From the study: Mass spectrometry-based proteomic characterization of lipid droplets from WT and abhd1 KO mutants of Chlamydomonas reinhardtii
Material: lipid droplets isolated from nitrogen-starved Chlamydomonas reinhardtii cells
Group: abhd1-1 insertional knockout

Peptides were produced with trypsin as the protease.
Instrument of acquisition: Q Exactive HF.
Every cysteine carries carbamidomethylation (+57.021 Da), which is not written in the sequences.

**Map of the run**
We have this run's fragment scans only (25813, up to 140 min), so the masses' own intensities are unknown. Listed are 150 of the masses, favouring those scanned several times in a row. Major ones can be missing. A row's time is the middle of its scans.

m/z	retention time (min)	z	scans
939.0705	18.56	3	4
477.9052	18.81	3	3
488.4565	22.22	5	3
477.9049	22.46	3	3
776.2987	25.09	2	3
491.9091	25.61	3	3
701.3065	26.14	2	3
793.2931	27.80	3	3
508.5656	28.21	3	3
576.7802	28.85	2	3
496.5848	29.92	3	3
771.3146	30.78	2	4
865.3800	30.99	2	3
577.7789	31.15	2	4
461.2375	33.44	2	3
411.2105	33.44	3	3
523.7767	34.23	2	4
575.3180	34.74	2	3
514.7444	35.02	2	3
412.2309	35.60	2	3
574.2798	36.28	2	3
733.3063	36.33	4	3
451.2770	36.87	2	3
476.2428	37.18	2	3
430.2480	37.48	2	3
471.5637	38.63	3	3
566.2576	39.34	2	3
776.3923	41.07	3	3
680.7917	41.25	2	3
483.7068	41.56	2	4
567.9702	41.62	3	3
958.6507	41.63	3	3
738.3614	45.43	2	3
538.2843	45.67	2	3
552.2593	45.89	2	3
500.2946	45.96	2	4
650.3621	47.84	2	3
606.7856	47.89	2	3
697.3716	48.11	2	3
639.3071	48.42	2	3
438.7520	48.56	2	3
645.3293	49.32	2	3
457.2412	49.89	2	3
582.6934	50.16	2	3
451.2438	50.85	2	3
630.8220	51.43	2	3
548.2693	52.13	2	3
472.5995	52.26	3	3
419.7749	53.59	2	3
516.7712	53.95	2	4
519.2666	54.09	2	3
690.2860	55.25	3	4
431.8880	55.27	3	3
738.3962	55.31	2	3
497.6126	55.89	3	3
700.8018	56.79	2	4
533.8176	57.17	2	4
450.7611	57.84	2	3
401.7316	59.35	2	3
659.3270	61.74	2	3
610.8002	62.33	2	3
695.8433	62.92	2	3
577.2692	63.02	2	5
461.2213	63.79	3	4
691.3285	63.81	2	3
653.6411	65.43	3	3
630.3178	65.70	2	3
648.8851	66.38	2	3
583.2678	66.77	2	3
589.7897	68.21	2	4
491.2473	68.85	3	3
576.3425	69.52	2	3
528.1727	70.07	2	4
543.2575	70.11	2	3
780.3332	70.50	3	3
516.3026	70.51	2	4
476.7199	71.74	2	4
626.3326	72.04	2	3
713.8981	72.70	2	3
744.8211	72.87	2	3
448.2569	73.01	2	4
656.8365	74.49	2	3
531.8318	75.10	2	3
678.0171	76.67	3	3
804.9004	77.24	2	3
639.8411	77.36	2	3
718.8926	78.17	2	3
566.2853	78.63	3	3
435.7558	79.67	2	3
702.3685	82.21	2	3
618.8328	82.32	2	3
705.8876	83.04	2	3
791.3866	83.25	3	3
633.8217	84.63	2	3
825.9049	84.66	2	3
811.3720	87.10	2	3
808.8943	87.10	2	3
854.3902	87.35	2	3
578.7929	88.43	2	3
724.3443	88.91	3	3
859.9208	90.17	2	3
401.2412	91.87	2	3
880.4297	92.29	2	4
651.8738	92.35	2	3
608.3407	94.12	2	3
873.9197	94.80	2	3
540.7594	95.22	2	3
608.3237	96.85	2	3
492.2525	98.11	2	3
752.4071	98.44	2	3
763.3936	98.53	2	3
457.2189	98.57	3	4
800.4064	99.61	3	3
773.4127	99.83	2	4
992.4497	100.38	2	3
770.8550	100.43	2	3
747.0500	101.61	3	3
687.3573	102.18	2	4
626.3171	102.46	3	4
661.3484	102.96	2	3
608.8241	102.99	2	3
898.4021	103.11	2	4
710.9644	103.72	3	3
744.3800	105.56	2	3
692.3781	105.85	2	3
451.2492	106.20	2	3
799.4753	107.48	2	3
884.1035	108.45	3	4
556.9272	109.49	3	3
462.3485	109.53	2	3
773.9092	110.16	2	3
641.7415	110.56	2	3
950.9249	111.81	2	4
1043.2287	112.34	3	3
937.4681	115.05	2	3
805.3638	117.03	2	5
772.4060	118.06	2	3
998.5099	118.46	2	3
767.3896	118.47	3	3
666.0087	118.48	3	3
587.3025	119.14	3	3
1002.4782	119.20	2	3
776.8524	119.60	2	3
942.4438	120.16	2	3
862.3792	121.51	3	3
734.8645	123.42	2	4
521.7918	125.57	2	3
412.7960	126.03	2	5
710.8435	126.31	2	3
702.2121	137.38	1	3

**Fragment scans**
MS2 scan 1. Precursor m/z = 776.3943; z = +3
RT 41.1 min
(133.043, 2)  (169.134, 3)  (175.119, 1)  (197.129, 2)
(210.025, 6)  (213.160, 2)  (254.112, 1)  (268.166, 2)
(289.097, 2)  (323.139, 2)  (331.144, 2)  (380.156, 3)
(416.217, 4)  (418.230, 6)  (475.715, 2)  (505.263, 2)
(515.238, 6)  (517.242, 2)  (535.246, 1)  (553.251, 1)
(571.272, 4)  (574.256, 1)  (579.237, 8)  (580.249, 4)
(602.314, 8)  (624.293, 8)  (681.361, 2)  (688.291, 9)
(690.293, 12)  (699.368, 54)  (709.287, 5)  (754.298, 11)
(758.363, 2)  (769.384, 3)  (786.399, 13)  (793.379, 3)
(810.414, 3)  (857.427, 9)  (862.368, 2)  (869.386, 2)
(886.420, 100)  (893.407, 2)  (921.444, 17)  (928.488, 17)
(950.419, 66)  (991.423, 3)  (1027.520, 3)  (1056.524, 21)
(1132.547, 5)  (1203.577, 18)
Peak labels:
213.160	b2
268.166	int(APV)
418.230	y4
505.263	y5
602.314	y6
681.361	y7-18
699.368	y7
786.399	y8
793.379	b7
921.444	b8
1132.547	b10
1203.577	b11
ID: VLEEQGHQPNAPVAASPPSPSSK (99%)
Source protein: Mitochondrial proton/calcium exchanger protein (CHLRE_15g639150v5, A0A2K3CWS2)

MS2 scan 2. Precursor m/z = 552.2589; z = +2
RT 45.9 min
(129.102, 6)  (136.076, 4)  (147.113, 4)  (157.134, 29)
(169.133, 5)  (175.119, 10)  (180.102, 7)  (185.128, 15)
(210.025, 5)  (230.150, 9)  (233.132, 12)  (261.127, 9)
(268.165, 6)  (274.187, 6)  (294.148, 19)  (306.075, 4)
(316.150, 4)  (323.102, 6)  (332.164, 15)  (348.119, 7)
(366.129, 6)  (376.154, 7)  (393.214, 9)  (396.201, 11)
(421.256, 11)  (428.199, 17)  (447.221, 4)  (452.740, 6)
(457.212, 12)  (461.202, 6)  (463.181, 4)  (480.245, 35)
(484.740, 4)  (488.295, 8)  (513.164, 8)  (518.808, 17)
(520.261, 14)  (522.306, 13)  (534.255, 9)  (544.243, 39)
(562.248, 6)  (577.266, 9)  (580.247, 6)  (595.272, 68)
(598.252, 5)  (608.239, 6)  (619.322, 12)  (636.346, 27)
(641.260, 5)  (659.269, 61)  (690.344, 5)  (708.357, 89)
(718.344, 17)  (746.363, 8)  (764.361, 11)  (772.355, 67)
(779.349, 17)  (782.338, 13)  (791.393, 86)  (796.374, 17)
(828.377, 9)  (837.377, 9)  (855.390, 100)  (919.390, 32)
Peak labels:
129.102	y1-18
136.076	Y immonium
147.113	y1
157.134	a2
185.128	b2
230.150	y2-64
268.165	b3-64
294.148	y2
316.150	int(IDS)
332.164	b3
348.119	int(DSY-18)
366.129	int(DSY)
376.154	int(M(ox)ID)
393.214	y3-64
457.212	y3
480.245	y4-64
513.164	int(DSYM(ox))
520.261	precursor-64^2
544.243	y4
595.272	y5-64
641.260	y5-18
659.269	y5
708.357	y6-64
772.355	y6
855.390	y7-64
919.390	y7
ID: ALM(ox)IDSYM(ox)K (99%)
Source protein: Glycoside hydrolase (CHLRE_03g171050v5, A0A2K3DX29)

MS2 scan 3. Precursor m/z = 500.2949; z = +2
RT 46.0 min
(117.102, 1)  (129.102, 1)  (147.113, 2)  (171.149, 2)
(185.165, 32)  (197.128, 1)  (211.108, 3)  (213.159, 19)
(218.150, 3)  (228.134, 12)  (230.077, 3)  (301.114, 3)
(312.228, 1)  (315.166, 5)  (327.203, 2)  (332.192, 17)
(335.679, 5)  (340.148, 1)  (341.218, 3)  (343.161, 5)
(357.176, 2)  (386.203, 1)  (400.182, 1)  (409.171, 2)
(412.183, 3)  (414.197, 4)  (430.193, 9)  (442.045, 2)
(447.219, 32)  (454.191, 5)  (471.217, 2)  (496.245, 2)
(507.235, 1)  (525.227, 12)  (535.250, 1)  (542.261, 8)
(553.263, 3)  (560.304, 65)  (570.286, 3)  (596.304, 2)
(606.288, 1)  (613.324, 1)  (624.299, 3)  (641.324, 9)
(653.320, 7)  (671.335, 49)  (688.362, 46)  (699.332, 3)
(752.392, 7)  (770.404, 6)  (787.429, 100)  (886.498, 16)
Peak labels:
129.102	y1-18
147.113	y1
185.165	a2
213.159	b2
218.150	y2
228.134	int(VQ)
230.077	int(DN)
301.114	int(DNA)
312.228	b3
315.166	y3-17
327.203	int(VVQ)
332.192	y3
335.679	y6-18^2
341.218	int(VQI)
343.161	int(IDN)
357.176	int(QID)
414.197	int(IDNA)
430.193	y4-17
447.219	y4
471.217	int(QIDN)
560.304	y5
671.335	y6-17
688.362	y6
770.404	y7-17
787.429	y7
886.498	y8
ID: LVVQIDNAK (99%)

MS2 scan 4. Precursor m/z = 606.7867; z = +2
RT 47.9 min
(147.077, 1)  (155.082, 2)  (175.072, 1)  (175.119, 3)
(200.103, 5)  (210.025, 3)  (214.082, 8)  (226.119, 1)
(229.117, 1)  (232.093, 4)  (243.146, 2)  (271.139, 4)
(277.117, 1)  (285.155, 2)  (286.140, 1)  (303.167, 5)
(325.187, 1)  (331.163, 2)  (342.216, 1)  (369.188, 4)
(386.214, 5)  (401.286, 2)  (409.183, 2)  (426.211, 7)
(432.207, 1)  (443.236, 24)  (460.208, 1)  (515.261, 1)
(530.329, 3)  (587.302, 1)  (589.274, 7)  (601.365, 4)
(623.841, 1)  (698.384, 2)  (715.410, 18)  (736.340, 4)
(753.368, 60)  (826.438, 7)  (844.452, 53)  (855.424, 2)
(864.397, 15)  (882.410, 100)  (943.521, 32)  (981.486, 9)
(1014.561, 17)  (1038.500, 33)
Peak labels:
147.077	a2
155.082	int(GP)
175.072	b2
175.119	y1
214.082	b3-18
229.117	int(VE)
232.093	b3
277.117	int(EF)
286.140	int(GVE)
303.167	a4
331.163	b4
369.188	y3-17
386.214	y3
426.211	y4-17
432.207	a5
443.236	y4
460.208	b5
589.274	y5-17
736.340	y6-17
753.368	y6
864.397	y7-18
882.410	y7
981.486	y8
1038.500	y9
ID: SSGVEFYGPNR (99%)
Source protein: Chlorophyll a-b binding protein of LHCII type I, chloroplastic (cabII-1, P14273)

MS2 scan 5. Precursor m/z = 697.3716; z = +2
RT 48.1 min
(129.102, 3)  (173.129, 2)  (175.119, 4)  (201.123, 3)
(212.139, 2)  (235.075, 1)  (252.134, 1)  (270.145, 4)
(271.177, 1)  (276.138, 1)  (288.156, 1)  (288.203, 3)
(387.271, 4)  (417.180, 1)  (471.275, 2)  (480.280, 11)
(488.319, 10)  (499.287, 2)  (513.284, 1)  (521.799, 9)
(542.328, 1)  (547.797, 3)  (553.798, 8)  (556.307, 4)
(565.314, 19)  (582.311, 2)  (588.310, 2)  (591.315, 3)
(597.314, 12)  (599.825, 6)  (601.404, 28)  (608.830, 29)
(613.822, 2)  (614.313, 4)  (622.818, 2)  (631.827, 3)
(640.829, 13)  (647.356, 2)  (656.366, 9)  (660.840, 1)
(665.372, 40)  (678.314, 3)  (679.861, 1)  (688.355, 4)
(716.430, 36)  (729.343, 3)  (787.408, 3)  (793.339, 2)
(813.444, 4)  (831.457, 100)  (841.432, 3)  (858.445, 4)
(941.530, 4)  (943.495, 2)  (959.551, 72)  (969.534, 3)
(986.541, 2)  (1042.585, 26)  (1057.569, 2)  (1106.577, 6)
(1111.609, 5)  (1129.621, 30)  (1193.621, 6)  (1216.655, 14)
Peak labels:
173.129	a2
175.119	y1
201.123	b2
235.075	int(SM(ox))
270.145	b3-18
271.177	y2-17
276.138	int(M(ox)K)
288.156	b3
288.203	y2
387.271	y3
417.180	b4-18
471.275	y8-18^2
480.280	y8^2
488.319	y4
499.287	b5-64
521.799	y9-64^2
553.798	y9^2
565.314	y10-64^2
588.310	y10-18^2
597.314	y10^2
601.404	y5
608.830	y11-64^2
614.313	b6-64
631.827	y11-18^2
640.829	y11^2
665.372	precursor-64^2
678.314	b6
716.430	y6
729.343	b7-64
793.339	b7
813.444	y7-18
831.457	y7
959.551	y8
1042.585	y9-64
1129.621	y10-64
1193.621	y10
1216.655	y11-64
ID: LSSM(ox)KDDLTVLR (99%)
Source protein: Betaine lipid synthase (BTA1, Q6DN05)

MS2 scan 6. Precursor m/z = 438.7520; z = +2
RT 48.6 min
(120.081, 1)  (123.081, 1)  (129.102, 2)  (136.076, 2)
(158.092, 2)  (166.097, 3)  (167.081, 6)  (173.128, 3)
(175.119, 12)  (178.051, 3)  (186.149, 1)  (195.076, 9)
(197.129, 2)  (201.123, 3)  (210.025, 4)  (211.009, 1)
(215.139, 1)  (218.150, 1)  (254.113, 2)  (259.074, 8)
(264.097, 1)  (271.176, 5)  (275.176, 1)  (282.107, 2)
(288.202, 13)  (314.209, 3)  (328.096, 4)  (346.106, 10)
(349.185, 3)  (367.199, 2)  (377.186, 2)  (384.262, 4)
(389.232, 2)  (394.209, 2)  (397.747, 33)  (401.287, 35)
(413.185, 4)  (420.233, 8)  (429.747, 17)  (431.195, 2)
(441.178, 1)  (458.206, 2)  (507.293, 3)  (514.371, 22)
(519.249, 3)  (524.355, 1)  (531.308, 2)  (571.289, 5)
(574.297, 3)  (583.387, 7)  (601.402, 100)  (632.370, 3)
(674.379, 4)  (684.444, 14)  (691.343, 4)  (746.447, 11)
Peak labels:
158.092	y1-17
173.128	int(SL-28)
175.119	y1
201.123	int(SL)
259.074	b2-17
271.176	y2-17
288.202	y2
314.209	int(SLL)
346.106	b3-17
384.262	y3-17
401.287	y3
429.747	precursor-18^2
458.206	b4-18
514.371	y4
571.289	b5-18
583.387	y5-18
601.402	y5
684.444	y6-64
ID: QM(ox)SLLLR (99%)
Source protein: ATP synthase subunit alpha (atpA, Q96550)

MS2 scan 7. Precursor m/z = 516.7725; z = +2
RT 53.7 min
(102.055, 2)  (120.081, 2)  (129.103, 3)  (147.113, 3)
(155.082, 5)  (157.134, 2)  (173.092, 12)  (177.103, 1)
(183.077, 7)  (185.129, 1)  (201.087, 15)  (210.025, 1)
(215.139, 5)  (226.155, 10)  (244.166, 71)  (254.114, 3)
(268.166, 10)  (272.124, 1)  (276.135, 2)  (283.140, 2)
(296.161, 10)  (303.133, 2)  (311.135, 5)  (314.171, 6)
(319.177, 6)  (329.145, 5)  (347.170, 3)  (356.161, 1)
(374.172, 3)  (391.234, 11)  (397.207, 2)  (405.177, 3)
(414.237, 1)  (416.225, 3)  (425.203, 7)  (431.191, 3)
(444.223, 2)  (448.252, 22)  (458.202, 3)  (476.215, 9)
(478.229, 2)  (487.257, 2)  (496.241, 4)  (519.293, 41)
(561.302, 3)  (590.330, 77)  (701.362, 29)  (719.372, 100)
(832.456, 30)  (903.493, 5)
Peak labels:
102.055	a1
120.081	F immonium
129.103	y1-18
147.113	y1
157.134	int(AI-28)
173.092	a2
183.077	b2-18
185.129	int(AI)
201.087	b2
226.155	y2-18
244.166	y2
254.114	int(EAA-18)
272.124	int(EAA)
276.135	int(AGF)
296.161	b3-18
314.171	b3
329.145	int(EAAG)
347.170	int(AAGF)
391.234	y3
425.203	b4-18
448.252	y4
496.241	b5-18
519.293	y5
590.330	y6
701.362	y7-18
719.372	y7
832.456	y8
903.493	y9
ID: EAIEAAGFPK (99%)
Source protein: Mitochondrial substrate carrier protein (CHLRE_16g672650v5, A0A2K3CVN0)

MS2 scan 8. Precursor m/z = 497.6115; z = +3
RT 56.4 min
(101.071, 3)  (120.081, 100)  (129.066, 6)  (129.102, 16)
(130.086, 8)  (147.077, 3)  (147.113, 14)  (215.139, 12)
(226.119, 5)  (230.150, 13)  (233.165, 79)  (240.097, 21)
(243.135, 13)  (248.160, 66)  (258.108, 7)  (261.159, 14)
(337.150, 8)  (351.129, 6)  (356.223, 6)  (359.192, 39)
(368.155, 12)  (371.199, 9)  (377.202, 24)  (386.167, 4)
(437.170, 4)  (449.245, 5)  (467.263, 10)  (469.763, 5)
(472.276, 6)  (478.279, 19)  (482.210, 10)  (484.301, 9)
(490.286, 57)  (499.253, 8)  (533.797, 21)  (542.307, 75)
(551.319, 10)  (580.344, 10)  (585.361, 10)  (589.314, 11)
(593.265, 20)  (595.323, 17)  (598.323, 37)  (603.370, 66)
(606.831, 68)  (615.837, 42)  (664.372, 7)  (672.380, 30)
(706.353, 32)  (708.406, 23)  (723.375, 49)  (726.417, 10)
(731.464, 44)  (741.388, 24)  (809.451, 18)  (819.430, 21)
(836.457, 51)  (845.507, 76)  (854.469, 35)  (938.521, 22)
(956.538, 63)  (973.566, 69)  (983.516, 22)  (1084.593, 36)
Peak labels:
101.071	Q immonium
120.081	F immonium
129.102	y1-18
130.086	y1-17
147.113	y1
215.139	int(LE-28)
230.150	y2-18
233.165	a2
240.097	int(EQ-18)
243.135	int(LE)
248.160	y2
258.108	int(EQ)
261.159	b2
359.192	y3-18
368.155	int(EQQ-18)
377.202	y3
386.167	int(EQQ)
472.276	y4-18
478.279	y8-18^2
490.286	y4
499.253	int(LEQQ)
542.307	y9-18^2
551.319	y9^2
585.361	y5-18
603.370	y5
606.831	y10-18^2
615.837	y10^2
672.380	y11^2
731.464	y6
845.507	y7
956.538	y8-17
973.566	y8
1084.593	y9-17
ID: FLEQQNKLLETK (99%)

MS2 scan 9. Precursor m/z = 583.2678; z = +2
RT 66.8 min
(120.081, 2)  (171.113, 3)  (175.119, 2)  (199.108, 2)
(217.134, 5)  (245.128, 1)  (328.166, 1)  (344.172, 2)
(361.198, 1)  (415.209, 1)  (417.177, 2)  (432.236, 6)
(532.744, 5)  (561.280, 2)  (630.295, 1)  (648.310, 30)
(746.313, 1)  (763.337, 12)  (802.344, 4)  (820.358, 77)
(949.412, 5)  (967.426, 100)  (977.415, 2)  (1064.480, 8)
Peak labels:
120.081	F immonium
171.113	a2
175.119	y1
199.108	b2
217.134	int(PF-28)
245.128	int(PF)
328.166	b3-18
344.172	y2-17
361.198	y2
415.209	y3-17
417.177	int(PFGD)
432.236	y3
532.744	y9^2
561.280	y4
630.295	y5-18
648.310	y5
746.313	y6-17
763.337	y6
802.344	y7-18
820.358	y7
949.412	y8-18
967.426	y8
1064.480	y9
ID: TPFGDSEAWR (99%)
Source protein: Phospholipid/glycerol acyltransferase domain-containing protein (CHLRE_05g248150v5, A0A2K3DS05)

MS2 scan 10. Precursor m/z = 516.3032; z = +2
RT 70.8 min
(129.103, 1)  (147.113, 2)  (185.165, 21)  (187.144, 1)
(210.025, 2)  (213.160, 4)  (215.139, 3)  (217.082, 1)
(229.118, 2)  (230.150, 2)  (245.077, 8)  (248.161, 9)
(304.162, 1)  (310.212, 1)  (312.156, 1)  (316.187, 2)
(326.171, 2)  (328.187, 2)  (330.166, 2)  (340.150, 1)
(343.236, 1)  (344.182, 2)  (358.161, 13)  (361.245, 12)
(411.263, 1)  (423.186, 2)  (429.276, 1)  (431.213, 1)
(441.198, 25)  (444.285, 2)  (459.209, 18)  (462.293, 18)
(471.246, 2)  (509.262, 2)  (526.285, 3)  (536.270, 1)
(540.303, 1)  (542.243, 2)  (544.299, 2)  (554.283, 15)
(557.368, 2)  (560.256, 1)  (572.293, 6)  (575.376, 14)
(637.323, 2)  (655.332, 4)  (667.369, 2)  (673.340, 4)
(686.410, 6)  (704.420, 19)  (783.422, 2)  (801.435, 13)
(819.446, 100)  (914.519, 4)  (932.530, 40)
Peak labels:
129.103	y1-18
147.113	y1
185.165	a2
187.144	int(LT-28)
213.160	b2
215.139	int(LT)
217.082	int(DE-28)
229.118	int(LD)
230.150	y2-18
245.077	int(DE)
248.161	y2
316.187	int(TLT)
326.171	int(ELT-18)
328.187	b3
340.150	int(LDE-18)
343.236	y3-18
344.182	int(ELT)
358.161	int(LDE)
361.245	y3
444.285	y4-18
459.209	int(DELT)
462.293	y4
471.246	int(LDEL)
557.368	y5-18
575.376	y5
686.410	y6-18
704.420	y6
801.435	y7-18
819.446	y7
914.519	y8-18
932.530	y8
ID: VLDELTLTK (99%)
Source protein: Keratin, type I cytoskeletal 10 (KRT10, P13645, Homo sapiens) (or a close relative), a common contaminant

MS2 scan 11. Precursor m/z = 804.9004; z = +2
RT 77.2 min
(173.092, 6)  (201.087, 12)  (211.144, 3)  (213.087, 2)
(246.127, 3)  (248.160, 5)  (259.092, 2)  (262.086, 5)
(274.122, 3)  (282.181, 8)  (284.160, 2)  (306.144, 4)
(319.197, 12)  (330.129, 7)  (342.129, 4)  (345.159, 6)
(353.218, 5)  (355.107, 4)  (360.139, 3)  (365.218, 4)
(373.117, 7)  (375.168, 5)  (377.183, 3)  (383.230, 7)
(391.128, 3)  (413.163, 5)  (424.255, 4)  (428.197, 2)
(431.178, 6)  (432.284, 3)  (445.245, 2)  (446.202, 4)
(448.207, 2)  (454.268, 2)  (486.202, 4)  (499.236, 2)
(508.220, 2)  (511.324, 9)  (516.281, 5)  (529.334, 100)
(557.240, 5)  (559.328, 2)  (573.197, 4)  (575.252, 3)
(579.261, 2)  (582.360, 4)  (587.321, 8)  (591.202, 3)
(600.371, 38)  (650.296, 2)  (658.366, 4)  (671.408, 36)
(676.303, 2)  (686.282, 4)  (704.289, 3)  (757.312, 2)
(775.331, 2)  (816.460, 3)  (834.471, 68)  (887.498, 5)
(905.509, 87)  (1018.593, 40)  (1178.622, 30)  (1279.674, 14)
Peak labels:
173.092	a2
201.087	b2
211.144	int(PL)
246.127	int(CL-28)
248.160	y2
259.092	int(EE)
262.086	int(TC)
274.122	int(CL)
282.181	int(APL)
306.144	int(AYA)
319.197	y3
330.129	b3
342.129	int(EET-18)
345.159	int(CLA)
353.218	int(AAPL)
360.139	int(EET)
373.117	int(ETC-18)
375.168	int(TCL)
377.183	int(AYAA)
383.230	int(PLAT)
391.128	int(ETC)
413.163	b4-18
431.178	b4
432.284	y4
508.220	int(CLAY)
511.324	y5-18
529.334	y5
573.197	b5-18
582.360	y6-18
591.202	b5
600.371	y6
671.408	y7
686.282	b6-18
704.289	b6
757.312	b7-18
775.331	b7
816.460	y8-18
834.471	y8
887.498	y9-18
905.509	y9
1018.593	y10
1178.622	y11
1279.674	y12
ID: AEETCLAYAAPLATK (99%)
Source protein: Uncharacterized protein (CHLRE_09g405500v5, A0A2K3DF70)

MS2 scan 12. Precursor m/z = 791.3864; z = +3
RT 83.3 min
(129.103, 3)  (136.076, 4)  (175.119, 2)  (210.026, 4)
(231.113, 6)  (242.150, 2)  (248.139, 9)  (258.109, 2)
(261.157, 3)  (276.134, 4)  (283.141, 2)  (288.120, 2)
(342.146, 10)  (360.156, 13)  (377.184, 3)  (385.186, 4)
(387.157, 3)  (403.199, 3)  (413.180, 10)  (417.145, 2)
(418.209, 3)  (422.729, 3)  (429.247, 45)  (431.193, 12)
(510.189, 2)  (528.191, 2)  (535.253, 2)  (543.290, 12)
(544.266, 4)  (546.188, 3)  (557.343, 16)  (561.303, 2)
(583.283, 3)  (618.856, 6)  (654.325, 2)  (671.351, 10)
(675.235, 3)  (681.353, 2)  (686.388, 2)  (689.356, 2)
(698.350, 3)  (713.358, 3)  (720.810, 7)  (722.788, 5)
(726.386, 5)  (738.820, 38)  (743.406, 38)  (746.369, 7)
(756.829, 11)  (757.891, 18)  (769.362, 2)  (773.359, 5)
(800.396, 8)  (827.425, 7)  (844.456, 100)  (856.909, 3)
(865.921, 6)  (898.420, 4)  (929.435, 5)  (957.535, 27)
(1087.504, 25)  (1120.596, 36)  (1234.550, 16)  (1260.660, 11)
Peak labels:
129.103	y1-18
136.076	Y immonium
242.150	int(LQ)
248.139	a2
258.109	int(QE)
261.157	y2
276.134	b2
283.141	int(PAN)
288.120	int(ETG)
360.156	b3-17
377.184	b3
422.729	y8^2
429.247	y4
431.193	b4-17
543.290	b5-18
557.343	y5
561.303	b5
654.325	y12-17^2
671.351	b6-18
686.388	y6
689.356	b6
713.358	y13^2
726.386	y7-17
743.406	y7
769.362	y14-17^2
800.396	b7-18
827.425	y8-17
844.456	y8
929.435	b8-18
957.535	y9
1087.504	b10-18
1120.596	y10
1234.550	b11-18
1260.660	y12-64
ID: QFTALQEETGM(ox)YITGEKPANK (99%)
Source protein: ADP,ATP carrier protein (CHLRE_08g358526v5, A8JID6)

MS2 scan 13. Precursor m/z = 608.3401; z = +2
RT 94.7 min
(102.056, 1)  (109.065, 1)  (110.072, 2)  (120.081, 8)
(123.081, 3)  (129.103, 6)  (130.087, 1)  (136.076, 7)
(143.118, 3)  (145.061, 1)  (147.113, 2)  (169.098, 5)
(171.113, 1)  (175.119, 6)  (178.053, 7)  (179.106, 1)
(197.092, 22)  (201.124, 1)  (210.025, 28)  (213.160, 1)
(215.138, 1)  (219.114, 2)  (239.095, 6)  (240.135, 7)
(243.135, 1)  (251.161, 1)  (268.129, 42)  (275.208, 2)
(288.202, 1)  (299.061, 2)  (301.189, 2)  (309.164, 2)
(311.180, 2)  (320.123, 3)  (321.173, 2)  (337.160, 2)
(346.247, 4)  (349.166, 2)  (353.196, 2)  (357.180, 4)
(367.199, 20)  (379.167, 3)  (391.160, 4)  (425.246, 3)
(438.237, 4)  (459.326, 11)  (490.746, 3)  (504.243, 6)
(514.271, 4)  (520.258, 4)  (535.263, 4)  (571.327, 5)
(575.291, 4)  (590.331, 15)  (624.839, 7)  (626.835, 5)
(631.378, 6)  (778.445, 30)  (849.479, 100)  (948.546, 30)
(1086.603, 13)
Peak labels:
120.081	F immonium
129.103	y1-18
130.087	y1-17
143.118	int(AV-28)
147.113	y1
169.098	a2
171.113	int(AV)
197.092	b2
219.114	int(AF)
240.135	a3
268.129	b3
275.208	y2
320.123	int(FGD)
346.247	y3
357.180	int(GDIA)
367.199	b4
391.160	int(AFGD)
425.246	y8^2
438.237	b5
459.326	y4
631.378	y6
778.445	y7
849.479	y8
948.546	y9
ID: (fo)-PAAVAFGDIAKK (90%)
Source protein: Uncharacterized protein (CHLRE_01g013700v5, A8HPF4)

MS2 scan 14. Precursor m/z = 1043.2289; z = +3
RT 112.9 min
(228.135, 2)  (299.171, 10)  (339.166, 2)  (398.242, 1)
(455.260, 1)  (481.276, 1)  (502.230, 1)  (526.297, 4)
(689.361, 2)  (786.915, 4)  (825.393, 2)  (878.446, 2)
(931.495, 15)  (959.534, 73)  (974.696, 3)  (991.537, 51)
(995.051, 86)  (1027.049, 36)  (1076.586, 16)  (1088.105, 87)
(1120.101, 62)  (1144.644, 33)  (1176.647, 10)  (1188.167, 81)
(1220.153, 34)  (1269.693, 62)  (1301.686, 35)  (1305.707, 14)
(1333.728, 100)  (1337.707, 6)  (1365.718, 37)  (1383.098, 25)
Peak labels:
228.135	int(VGA)
299.171	b3
398.242	b4
455.260	b5
526.297	b6
689.361	b7
786.915	y15^2
931.495	y9
959.534	y19-64^2
991.537	y19^2
995.051	y20-64^2
1027.049	y20^2
1076.586	y21^2
1088.105	y22-64^2
1120.101	y22^2
1144.644	y23-64^2
1176.647	y23^2
1188.167	y24-64^2
1220.153	y24^2
1269.693	y25-64^2
1301.686	y25^2
1333.728	y27-64^2
1365.718	y27^2
ID: AVQVGAYSLSVAPLAQPAVAM(ox)RPPPPPSPSR (90%)
Source protein: Uncharacterized protein (CHLRE_07g324750v5, A0A2K3DJB0)

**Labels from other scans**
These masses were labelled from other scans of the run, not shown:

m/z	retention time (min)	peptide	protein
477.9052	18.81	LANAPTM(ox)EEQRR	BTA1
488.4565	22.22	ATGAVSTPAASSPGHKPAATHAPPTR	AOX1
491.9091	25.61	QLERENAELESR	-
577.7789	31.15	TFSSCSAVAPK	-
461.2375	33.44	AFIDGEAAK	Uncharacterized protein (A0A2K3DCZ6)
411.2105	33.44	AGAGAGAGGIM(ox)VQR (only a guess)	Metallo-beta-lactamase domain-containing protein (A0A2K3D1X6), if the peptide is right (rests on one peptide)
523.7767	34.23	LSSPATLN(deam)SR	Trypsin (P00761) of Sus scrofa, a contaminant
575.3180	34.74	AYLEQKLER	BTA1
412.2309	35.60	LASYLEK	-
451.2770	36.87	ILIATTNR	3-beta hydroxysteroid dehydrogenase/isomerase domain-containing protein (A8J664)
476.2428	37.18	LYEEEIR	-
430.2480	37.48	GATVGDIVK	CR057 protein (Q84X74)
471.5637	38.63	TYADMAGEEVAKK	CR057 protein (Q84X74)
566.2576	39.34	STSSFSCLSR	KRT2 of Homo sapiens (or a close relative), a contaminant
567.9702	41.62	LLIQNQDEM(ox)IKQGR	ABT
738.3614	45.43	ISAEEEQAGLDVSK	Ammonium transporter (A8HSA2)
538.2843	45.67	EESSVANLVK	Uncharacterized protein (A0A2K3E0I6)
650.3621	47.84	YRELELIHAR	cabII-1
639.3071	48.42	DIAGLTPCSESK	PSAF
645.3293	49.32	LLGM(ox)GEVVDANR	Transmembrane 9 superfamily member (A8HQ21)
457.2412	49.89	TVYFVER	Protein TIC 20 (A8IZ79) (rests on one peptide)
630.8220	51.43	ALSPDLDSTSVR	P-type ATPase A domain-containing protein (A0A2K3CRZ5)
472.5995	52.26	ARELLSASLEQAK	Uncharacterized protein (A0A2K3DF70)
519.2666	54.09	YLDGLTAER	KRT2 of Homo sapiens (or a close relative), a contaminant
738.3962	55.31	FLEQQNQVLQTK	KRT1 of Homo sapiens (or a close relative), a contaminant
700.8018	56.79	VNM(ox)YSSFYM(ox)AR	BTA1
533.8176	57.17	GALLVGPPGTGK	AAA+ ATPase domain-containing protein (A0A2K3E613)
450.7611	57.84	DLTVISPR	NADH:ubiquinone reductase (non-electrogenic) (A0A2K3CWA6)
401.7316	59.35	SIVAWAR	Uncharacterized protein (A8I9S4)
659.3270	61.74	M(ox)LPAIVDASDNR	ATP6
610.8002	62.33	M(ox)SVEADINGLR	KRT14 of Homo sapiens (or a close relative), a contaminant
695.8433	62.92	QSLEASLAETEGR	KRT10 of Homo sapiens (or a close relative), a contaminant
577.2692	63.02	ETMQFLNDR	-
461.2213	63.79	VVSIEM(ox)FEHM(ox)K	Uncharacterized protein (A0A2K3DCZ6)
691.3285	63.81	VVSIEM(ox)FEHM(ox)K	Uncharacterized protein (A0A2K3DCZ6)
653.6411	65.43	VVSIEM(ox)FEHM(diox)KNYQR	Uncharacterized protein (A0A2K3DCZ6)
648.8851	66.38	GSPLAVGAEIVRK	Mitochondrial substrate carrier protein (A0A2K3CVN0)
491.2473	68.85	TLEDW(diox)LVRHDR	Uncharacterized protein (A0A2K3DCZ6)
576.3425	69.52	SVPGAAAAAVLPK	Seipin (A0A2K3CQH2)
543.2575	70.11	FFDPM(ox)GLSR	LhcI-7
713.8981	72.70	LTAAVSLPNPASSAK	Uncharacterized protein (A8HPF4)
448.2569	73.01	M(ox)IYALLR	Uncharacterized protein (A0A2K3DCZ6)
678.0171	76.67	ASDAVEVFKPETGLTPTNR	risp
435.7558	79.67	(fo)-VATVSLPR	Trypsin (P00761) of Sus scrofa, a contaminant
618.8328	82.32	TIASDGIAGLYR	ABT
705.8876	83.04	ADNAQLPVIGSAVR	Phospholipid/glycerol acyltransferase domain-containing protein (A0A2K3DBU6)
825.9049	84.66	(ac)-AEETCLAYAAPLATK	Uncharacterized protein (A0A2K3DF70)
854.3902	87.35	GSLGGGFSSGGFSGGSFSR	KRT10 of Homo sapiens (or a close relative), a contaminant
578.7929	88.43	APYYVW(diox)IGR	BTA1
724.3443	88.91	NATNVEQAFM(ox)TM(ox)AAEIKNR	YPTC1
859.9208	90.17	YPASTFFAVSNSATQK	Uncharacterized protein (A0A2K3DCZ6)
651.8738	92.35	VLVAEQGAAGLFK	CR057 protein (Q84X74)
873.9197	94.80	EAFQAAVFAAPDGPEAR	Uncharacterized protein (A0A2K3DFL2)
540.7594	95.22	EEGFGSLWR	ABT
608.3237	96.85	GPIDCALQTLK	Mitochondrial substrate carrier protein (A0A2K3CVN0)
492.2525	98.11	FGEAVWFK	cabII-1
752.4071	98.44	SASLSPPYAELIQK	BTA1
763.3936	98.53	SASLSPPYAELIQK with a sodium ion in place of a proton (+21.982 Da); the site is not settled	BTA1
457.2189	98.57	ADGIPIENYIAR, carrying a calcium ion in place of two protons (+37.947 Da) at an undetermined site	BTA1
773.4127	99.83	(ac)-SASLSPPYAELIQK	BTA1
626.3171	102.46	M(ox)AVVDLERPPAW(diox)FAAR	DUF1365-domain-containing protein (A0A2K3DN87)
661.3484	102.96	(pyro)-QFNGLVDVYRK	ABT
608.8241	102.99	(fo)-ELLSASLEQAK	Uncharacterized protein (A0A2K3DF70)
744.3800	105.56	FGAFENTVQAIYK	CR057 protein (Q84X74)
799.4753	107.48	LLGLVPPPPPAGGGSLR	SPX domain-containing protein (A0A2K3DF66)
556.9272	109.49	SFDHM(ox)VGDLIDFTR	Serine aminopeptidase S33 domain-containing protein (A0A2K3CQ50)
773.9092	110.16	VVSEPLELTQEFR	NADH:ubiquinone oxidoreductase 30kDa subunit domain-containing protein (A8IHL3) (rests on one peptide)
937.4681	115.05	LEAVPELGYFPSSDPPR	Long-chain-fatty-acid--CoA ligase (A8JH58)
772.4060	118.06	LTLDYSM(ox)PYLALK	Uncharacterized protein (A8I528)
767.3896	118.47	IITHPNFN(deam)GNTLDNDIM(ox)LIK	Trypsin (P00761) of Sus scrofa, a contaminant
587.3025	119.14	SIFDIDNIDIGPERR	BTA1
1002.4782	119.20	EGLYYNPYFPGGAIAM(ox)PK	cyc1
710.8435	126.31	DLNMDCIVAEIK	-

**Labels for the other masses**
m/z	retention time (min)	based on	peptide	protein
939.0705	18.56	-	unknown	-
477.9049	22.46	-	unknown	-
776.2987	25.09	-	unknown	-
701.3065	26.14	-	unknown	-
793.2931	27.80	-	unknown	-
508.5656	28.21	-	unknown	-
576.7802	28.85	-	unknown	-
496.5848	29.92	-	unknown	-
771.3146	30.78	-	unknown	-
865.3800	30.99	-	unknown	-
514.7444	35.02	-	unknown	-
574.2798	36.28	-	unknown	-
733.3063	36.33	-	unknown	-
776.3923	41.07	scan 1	VLEEQGHQPNAPVAASPPSPSSK	Mitochondrial proton/calcium exchanger protein (A0A2K3CWS2)
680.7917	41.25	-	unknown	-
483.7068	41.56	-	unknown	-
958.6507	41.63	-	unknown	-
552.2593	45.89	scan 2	ALM(ox)IDSYM(ox)K	Glycoside hydrolase (A0A2K3DX29)
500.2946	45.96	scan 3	LVVQIDNAK	-
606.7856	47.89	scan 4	SSGVEFYGPNR	cabII-1
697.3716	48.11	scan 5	LSSM(ox)KDDLTVLR	BTA1
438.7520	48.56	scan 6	QM(ox)SLLLR	atpA
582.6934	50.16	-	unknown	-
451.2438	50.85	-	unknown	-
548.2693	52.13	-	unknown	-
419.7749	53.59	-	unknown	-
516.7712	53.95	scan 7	EAIEAAGFPK	Mitochondrial substrate carrier protein (A0A2K3CVN0)
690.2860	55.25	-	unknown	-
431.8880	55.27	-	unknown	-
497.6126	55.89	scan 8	FLEQQNKLLETK	-
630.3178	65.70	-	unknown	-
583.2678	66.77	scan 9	TPFGDSEAWR	Phospholipid/glycerol acyltransferase domain-containing protein (A0A2K3DS05)
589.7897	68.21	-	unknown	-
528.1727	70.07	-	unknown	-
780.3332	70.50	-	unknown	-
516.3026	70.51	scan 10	VLDELTLTK	KRT10 of Homo sapiens (or a close relative), a contaminant
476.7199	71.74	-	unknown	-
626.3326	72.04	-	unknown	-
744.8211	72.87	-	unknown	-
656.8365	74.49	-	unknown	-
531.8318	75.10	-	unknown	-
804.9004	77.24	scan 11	AEETCLAYAAPLATK	Uncharacterized protein (A0A2K3DF70)
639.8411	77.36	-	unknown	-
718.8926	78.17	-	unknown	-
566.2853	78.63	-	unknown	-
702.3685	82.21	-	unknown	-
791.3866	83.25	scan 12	QFTALQEETGM(ox)YITGEKPANK	ADP,ATP carrier protein (A8JID6)
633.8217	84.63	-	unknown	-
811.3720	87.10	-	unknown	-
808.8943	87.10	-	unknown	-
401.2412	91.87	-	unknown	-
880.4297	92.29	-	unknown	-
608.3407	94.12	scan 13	(fo)-PAAVAFGDIAKK	Uncharacterized protein (A8HPF4)
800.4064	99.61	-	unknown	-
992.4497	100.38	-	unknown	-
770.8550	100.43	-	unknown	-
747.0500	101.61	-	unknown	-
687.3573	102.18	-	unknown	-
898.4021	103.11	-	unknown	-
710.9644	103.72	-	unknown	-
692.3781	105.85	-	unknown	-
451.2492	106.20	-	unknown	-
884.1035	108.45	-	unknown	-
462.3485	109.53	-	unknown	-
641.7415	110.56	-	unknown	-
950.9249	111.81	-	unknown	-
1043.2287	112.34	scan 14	AVQVGAYSLSVAPLAQPAVAM(ox)RPPPPPSPSR	Uncharacterized protein (A0A2K3DJB0)
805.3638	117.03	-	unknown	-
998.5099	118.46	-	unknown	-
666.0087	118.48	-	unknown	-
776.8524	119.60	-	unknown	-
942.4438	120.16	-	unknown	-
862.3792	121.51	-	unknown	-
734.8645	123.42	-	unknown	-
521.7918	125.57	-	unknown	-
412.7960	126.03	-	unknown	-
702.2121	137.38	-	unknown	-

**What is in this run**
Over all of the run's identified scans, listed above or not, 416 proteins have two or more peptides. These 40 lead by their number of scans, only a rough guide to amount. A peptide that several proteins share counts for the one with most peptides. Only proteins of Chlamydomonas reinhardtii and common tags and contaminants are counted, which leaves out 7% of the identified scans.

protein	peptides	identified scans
Betaine lipid synthase (BTA1, Q6DN05)	66	327
Uncharacterized protein (CHLRE_09g405500v5, A0A2K3DF70)	47	272
Uncharacterized protein (CHLRE_09g398700v5, A0A2K3DCZ6)	31	144
Keratin, type II cytoskeletal 1 (KRT1, P04264, Homo sapiens), a common contaminant	49	127
ADP,ATP carrier protein (ABT, P27080)	28	116
Phospholipid/glycerol acyltransferase domain-containing protein (CHLRE_05g248150v5, A0A2K3DS05)	32	107
Keratin, type I cytoskeletal 10 (KRT10, P13645, Homo sapiens), a common contaminant	34	95
Uncharacterized protein (CHLRE_05g241950v5, A8I528)	19	73
Keratin, type II cytoskeletal 2 epidermal (KRT2, P35908, Homo sapiens), a common contaminant	36	72
Uncharacterized protein (CHLRE_16g685400v5, A8ISA5)	31	67
Keratin, type I cytoskeletal 9 (KRT9, P35527, Homo sapiens), a common contaminant	23	67
Mitochondrial substrate carrier protein (CHLRE_16g672650v5, A0A2K3CVN0)	22	66
Glycoside hydrolase (CHLRE_03g171050v5, A0A2K3DX29)	29	64
CR057 protein (CHLRE_03g172300v5, Q84X74)	20	58
Trypsin (P00761, Sus scrofa), a common contaminant	10	58
Chlorophyll a-b binding protein of LHCII type I, chloroplastic (cabII-1, P14273)	17	55
Glycerol-3-phosphate acyltransferase (CHLRE_06g273250v5, H9CTH0)	20	52
3-beta hydroxysteroid dehydrogenase/isomerase domain-containing protein (CHLRE_12g518650v5, A8J664)	19	46
Keratin, type I cytoskeletal 14 (KRT14, P02533, Homo sapiens), a common contaminant	25	43
ADP-ribosylglycohydrolase (CHLRE_11g477950v5, A0A2K3D8I0)	25	41
Uncharacterized protein (CHLRE_01g013700v5, A8HPF4)	19	40
DUF1365-domain-containing protein (CHLRE_06g269300v5, A0A2K3DN87)	15	40
protein-S-isoprenylcysteine alpha-carbonyl methylesterase (CHLRE_02g119050v5, A0A2K3E3N0)	18	38
Uncharacterized protein (CHLRE_06g278102v5, A0A2K3DNW4)	8	37
Mitochondrial proton/calcium exchanger protein (CHLRE_15g639150v5, A0A2K3CWS2)	24	35
Keratin, type II cytoskeletal 5 (KRT5, P13647, Homo sapiens), a common contaminant	22	35
Alpha-1,3/1,6-mannosyltransferase ALG2 (CHLRE_02g095147v5, A0A2K3E1V4)	19	35
GTP-binding protein YPTC1 (YPTC1, Q39571)	11	34
Cytochrome c1 (cyc1, Q9FQ96)	8	33
H(+)-exporting diphosphatase (CHLRE_09g394436v5, A8J0B0)	20	32
ATP synthase subunit alpha (atpA, Q96550)	20	32
Phosphodiesterase (CHLRE_13g603000v5, A0A2K3D180)	20	30
NADH:ubiquinone reductase (non-electrogenic) (CHLRE_16g691552v5, A0A2K3CWA6)	17	30
PPM-type phosphatase domain-containing protein (CHLRE_04g212300v5, A0A2K3DTX8)	17	29
Glycosyltransferase subfamily 4-like N-terminal domain-containing protein (CHLRE_12g516550v5, A0A2K3D3T2)	12	29
Ubiquinol oxidase (AOX1, O65000)	11	29
Flagellar associated protein (CHLRE_02g081050v5, A0A2K3E0J7)	16	28
Uncharacterized protein (CHLRE_12g509750v5, A8IKI9)	16	28
3-dehydrosphinganine reductase (CHLRE_17g702750v5, A0A2K3CP34)	14	28
Cytochrome b-c1 complex subunit Rieske, mitochondrial (risp, Q8HEB4)	13	28

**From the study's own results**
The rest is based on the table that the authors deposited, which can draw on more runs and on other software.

== Lipid droplet proteins in a Chlamydomonas reinhardtii abhd1-1 insertional mutant versus wild type ==

ABHD1 is an α/β hydrolase-fold protein on the surface of Chlamydomonas lipid droplets that removes the acyl chain from lyso-DGTS, a lysolipid of the betaine lipid DGTS. The abhd1-1 line carries a selectable-marker insertion in the third exon of the gene in the CC4533 background. Lipid droplets were purified from mutant and parental cells after nitrogen starvation and their proteins compared by label-free proteomics.

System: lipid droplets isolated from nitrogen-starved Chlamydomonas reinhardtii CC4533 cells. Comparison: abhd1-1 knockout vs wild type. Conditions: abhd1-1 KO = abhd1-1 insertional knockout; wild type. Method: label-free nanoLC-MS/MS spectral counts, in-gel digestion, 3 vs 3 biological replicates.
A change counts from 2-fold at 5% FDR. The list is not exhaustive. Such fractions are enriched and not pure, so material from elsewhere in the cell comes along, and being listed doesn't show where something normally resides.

Of 624 proteins compared, none was higher and 1 lower in “abhd1-1 KO” than in “wild type”.

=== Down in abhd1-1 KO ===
{"Symbol": "CHLRE_12g540550v5", "Description": "AB hydrolase-1 domain-containing protein", "Fold": "81-fold"}

The AB hydrolase-1 domain protein that falls sharply is ABHD1 itself, as expected for a null insertion. The three replicates per strain came from only two independent droplet isolations, so they are not fully independent.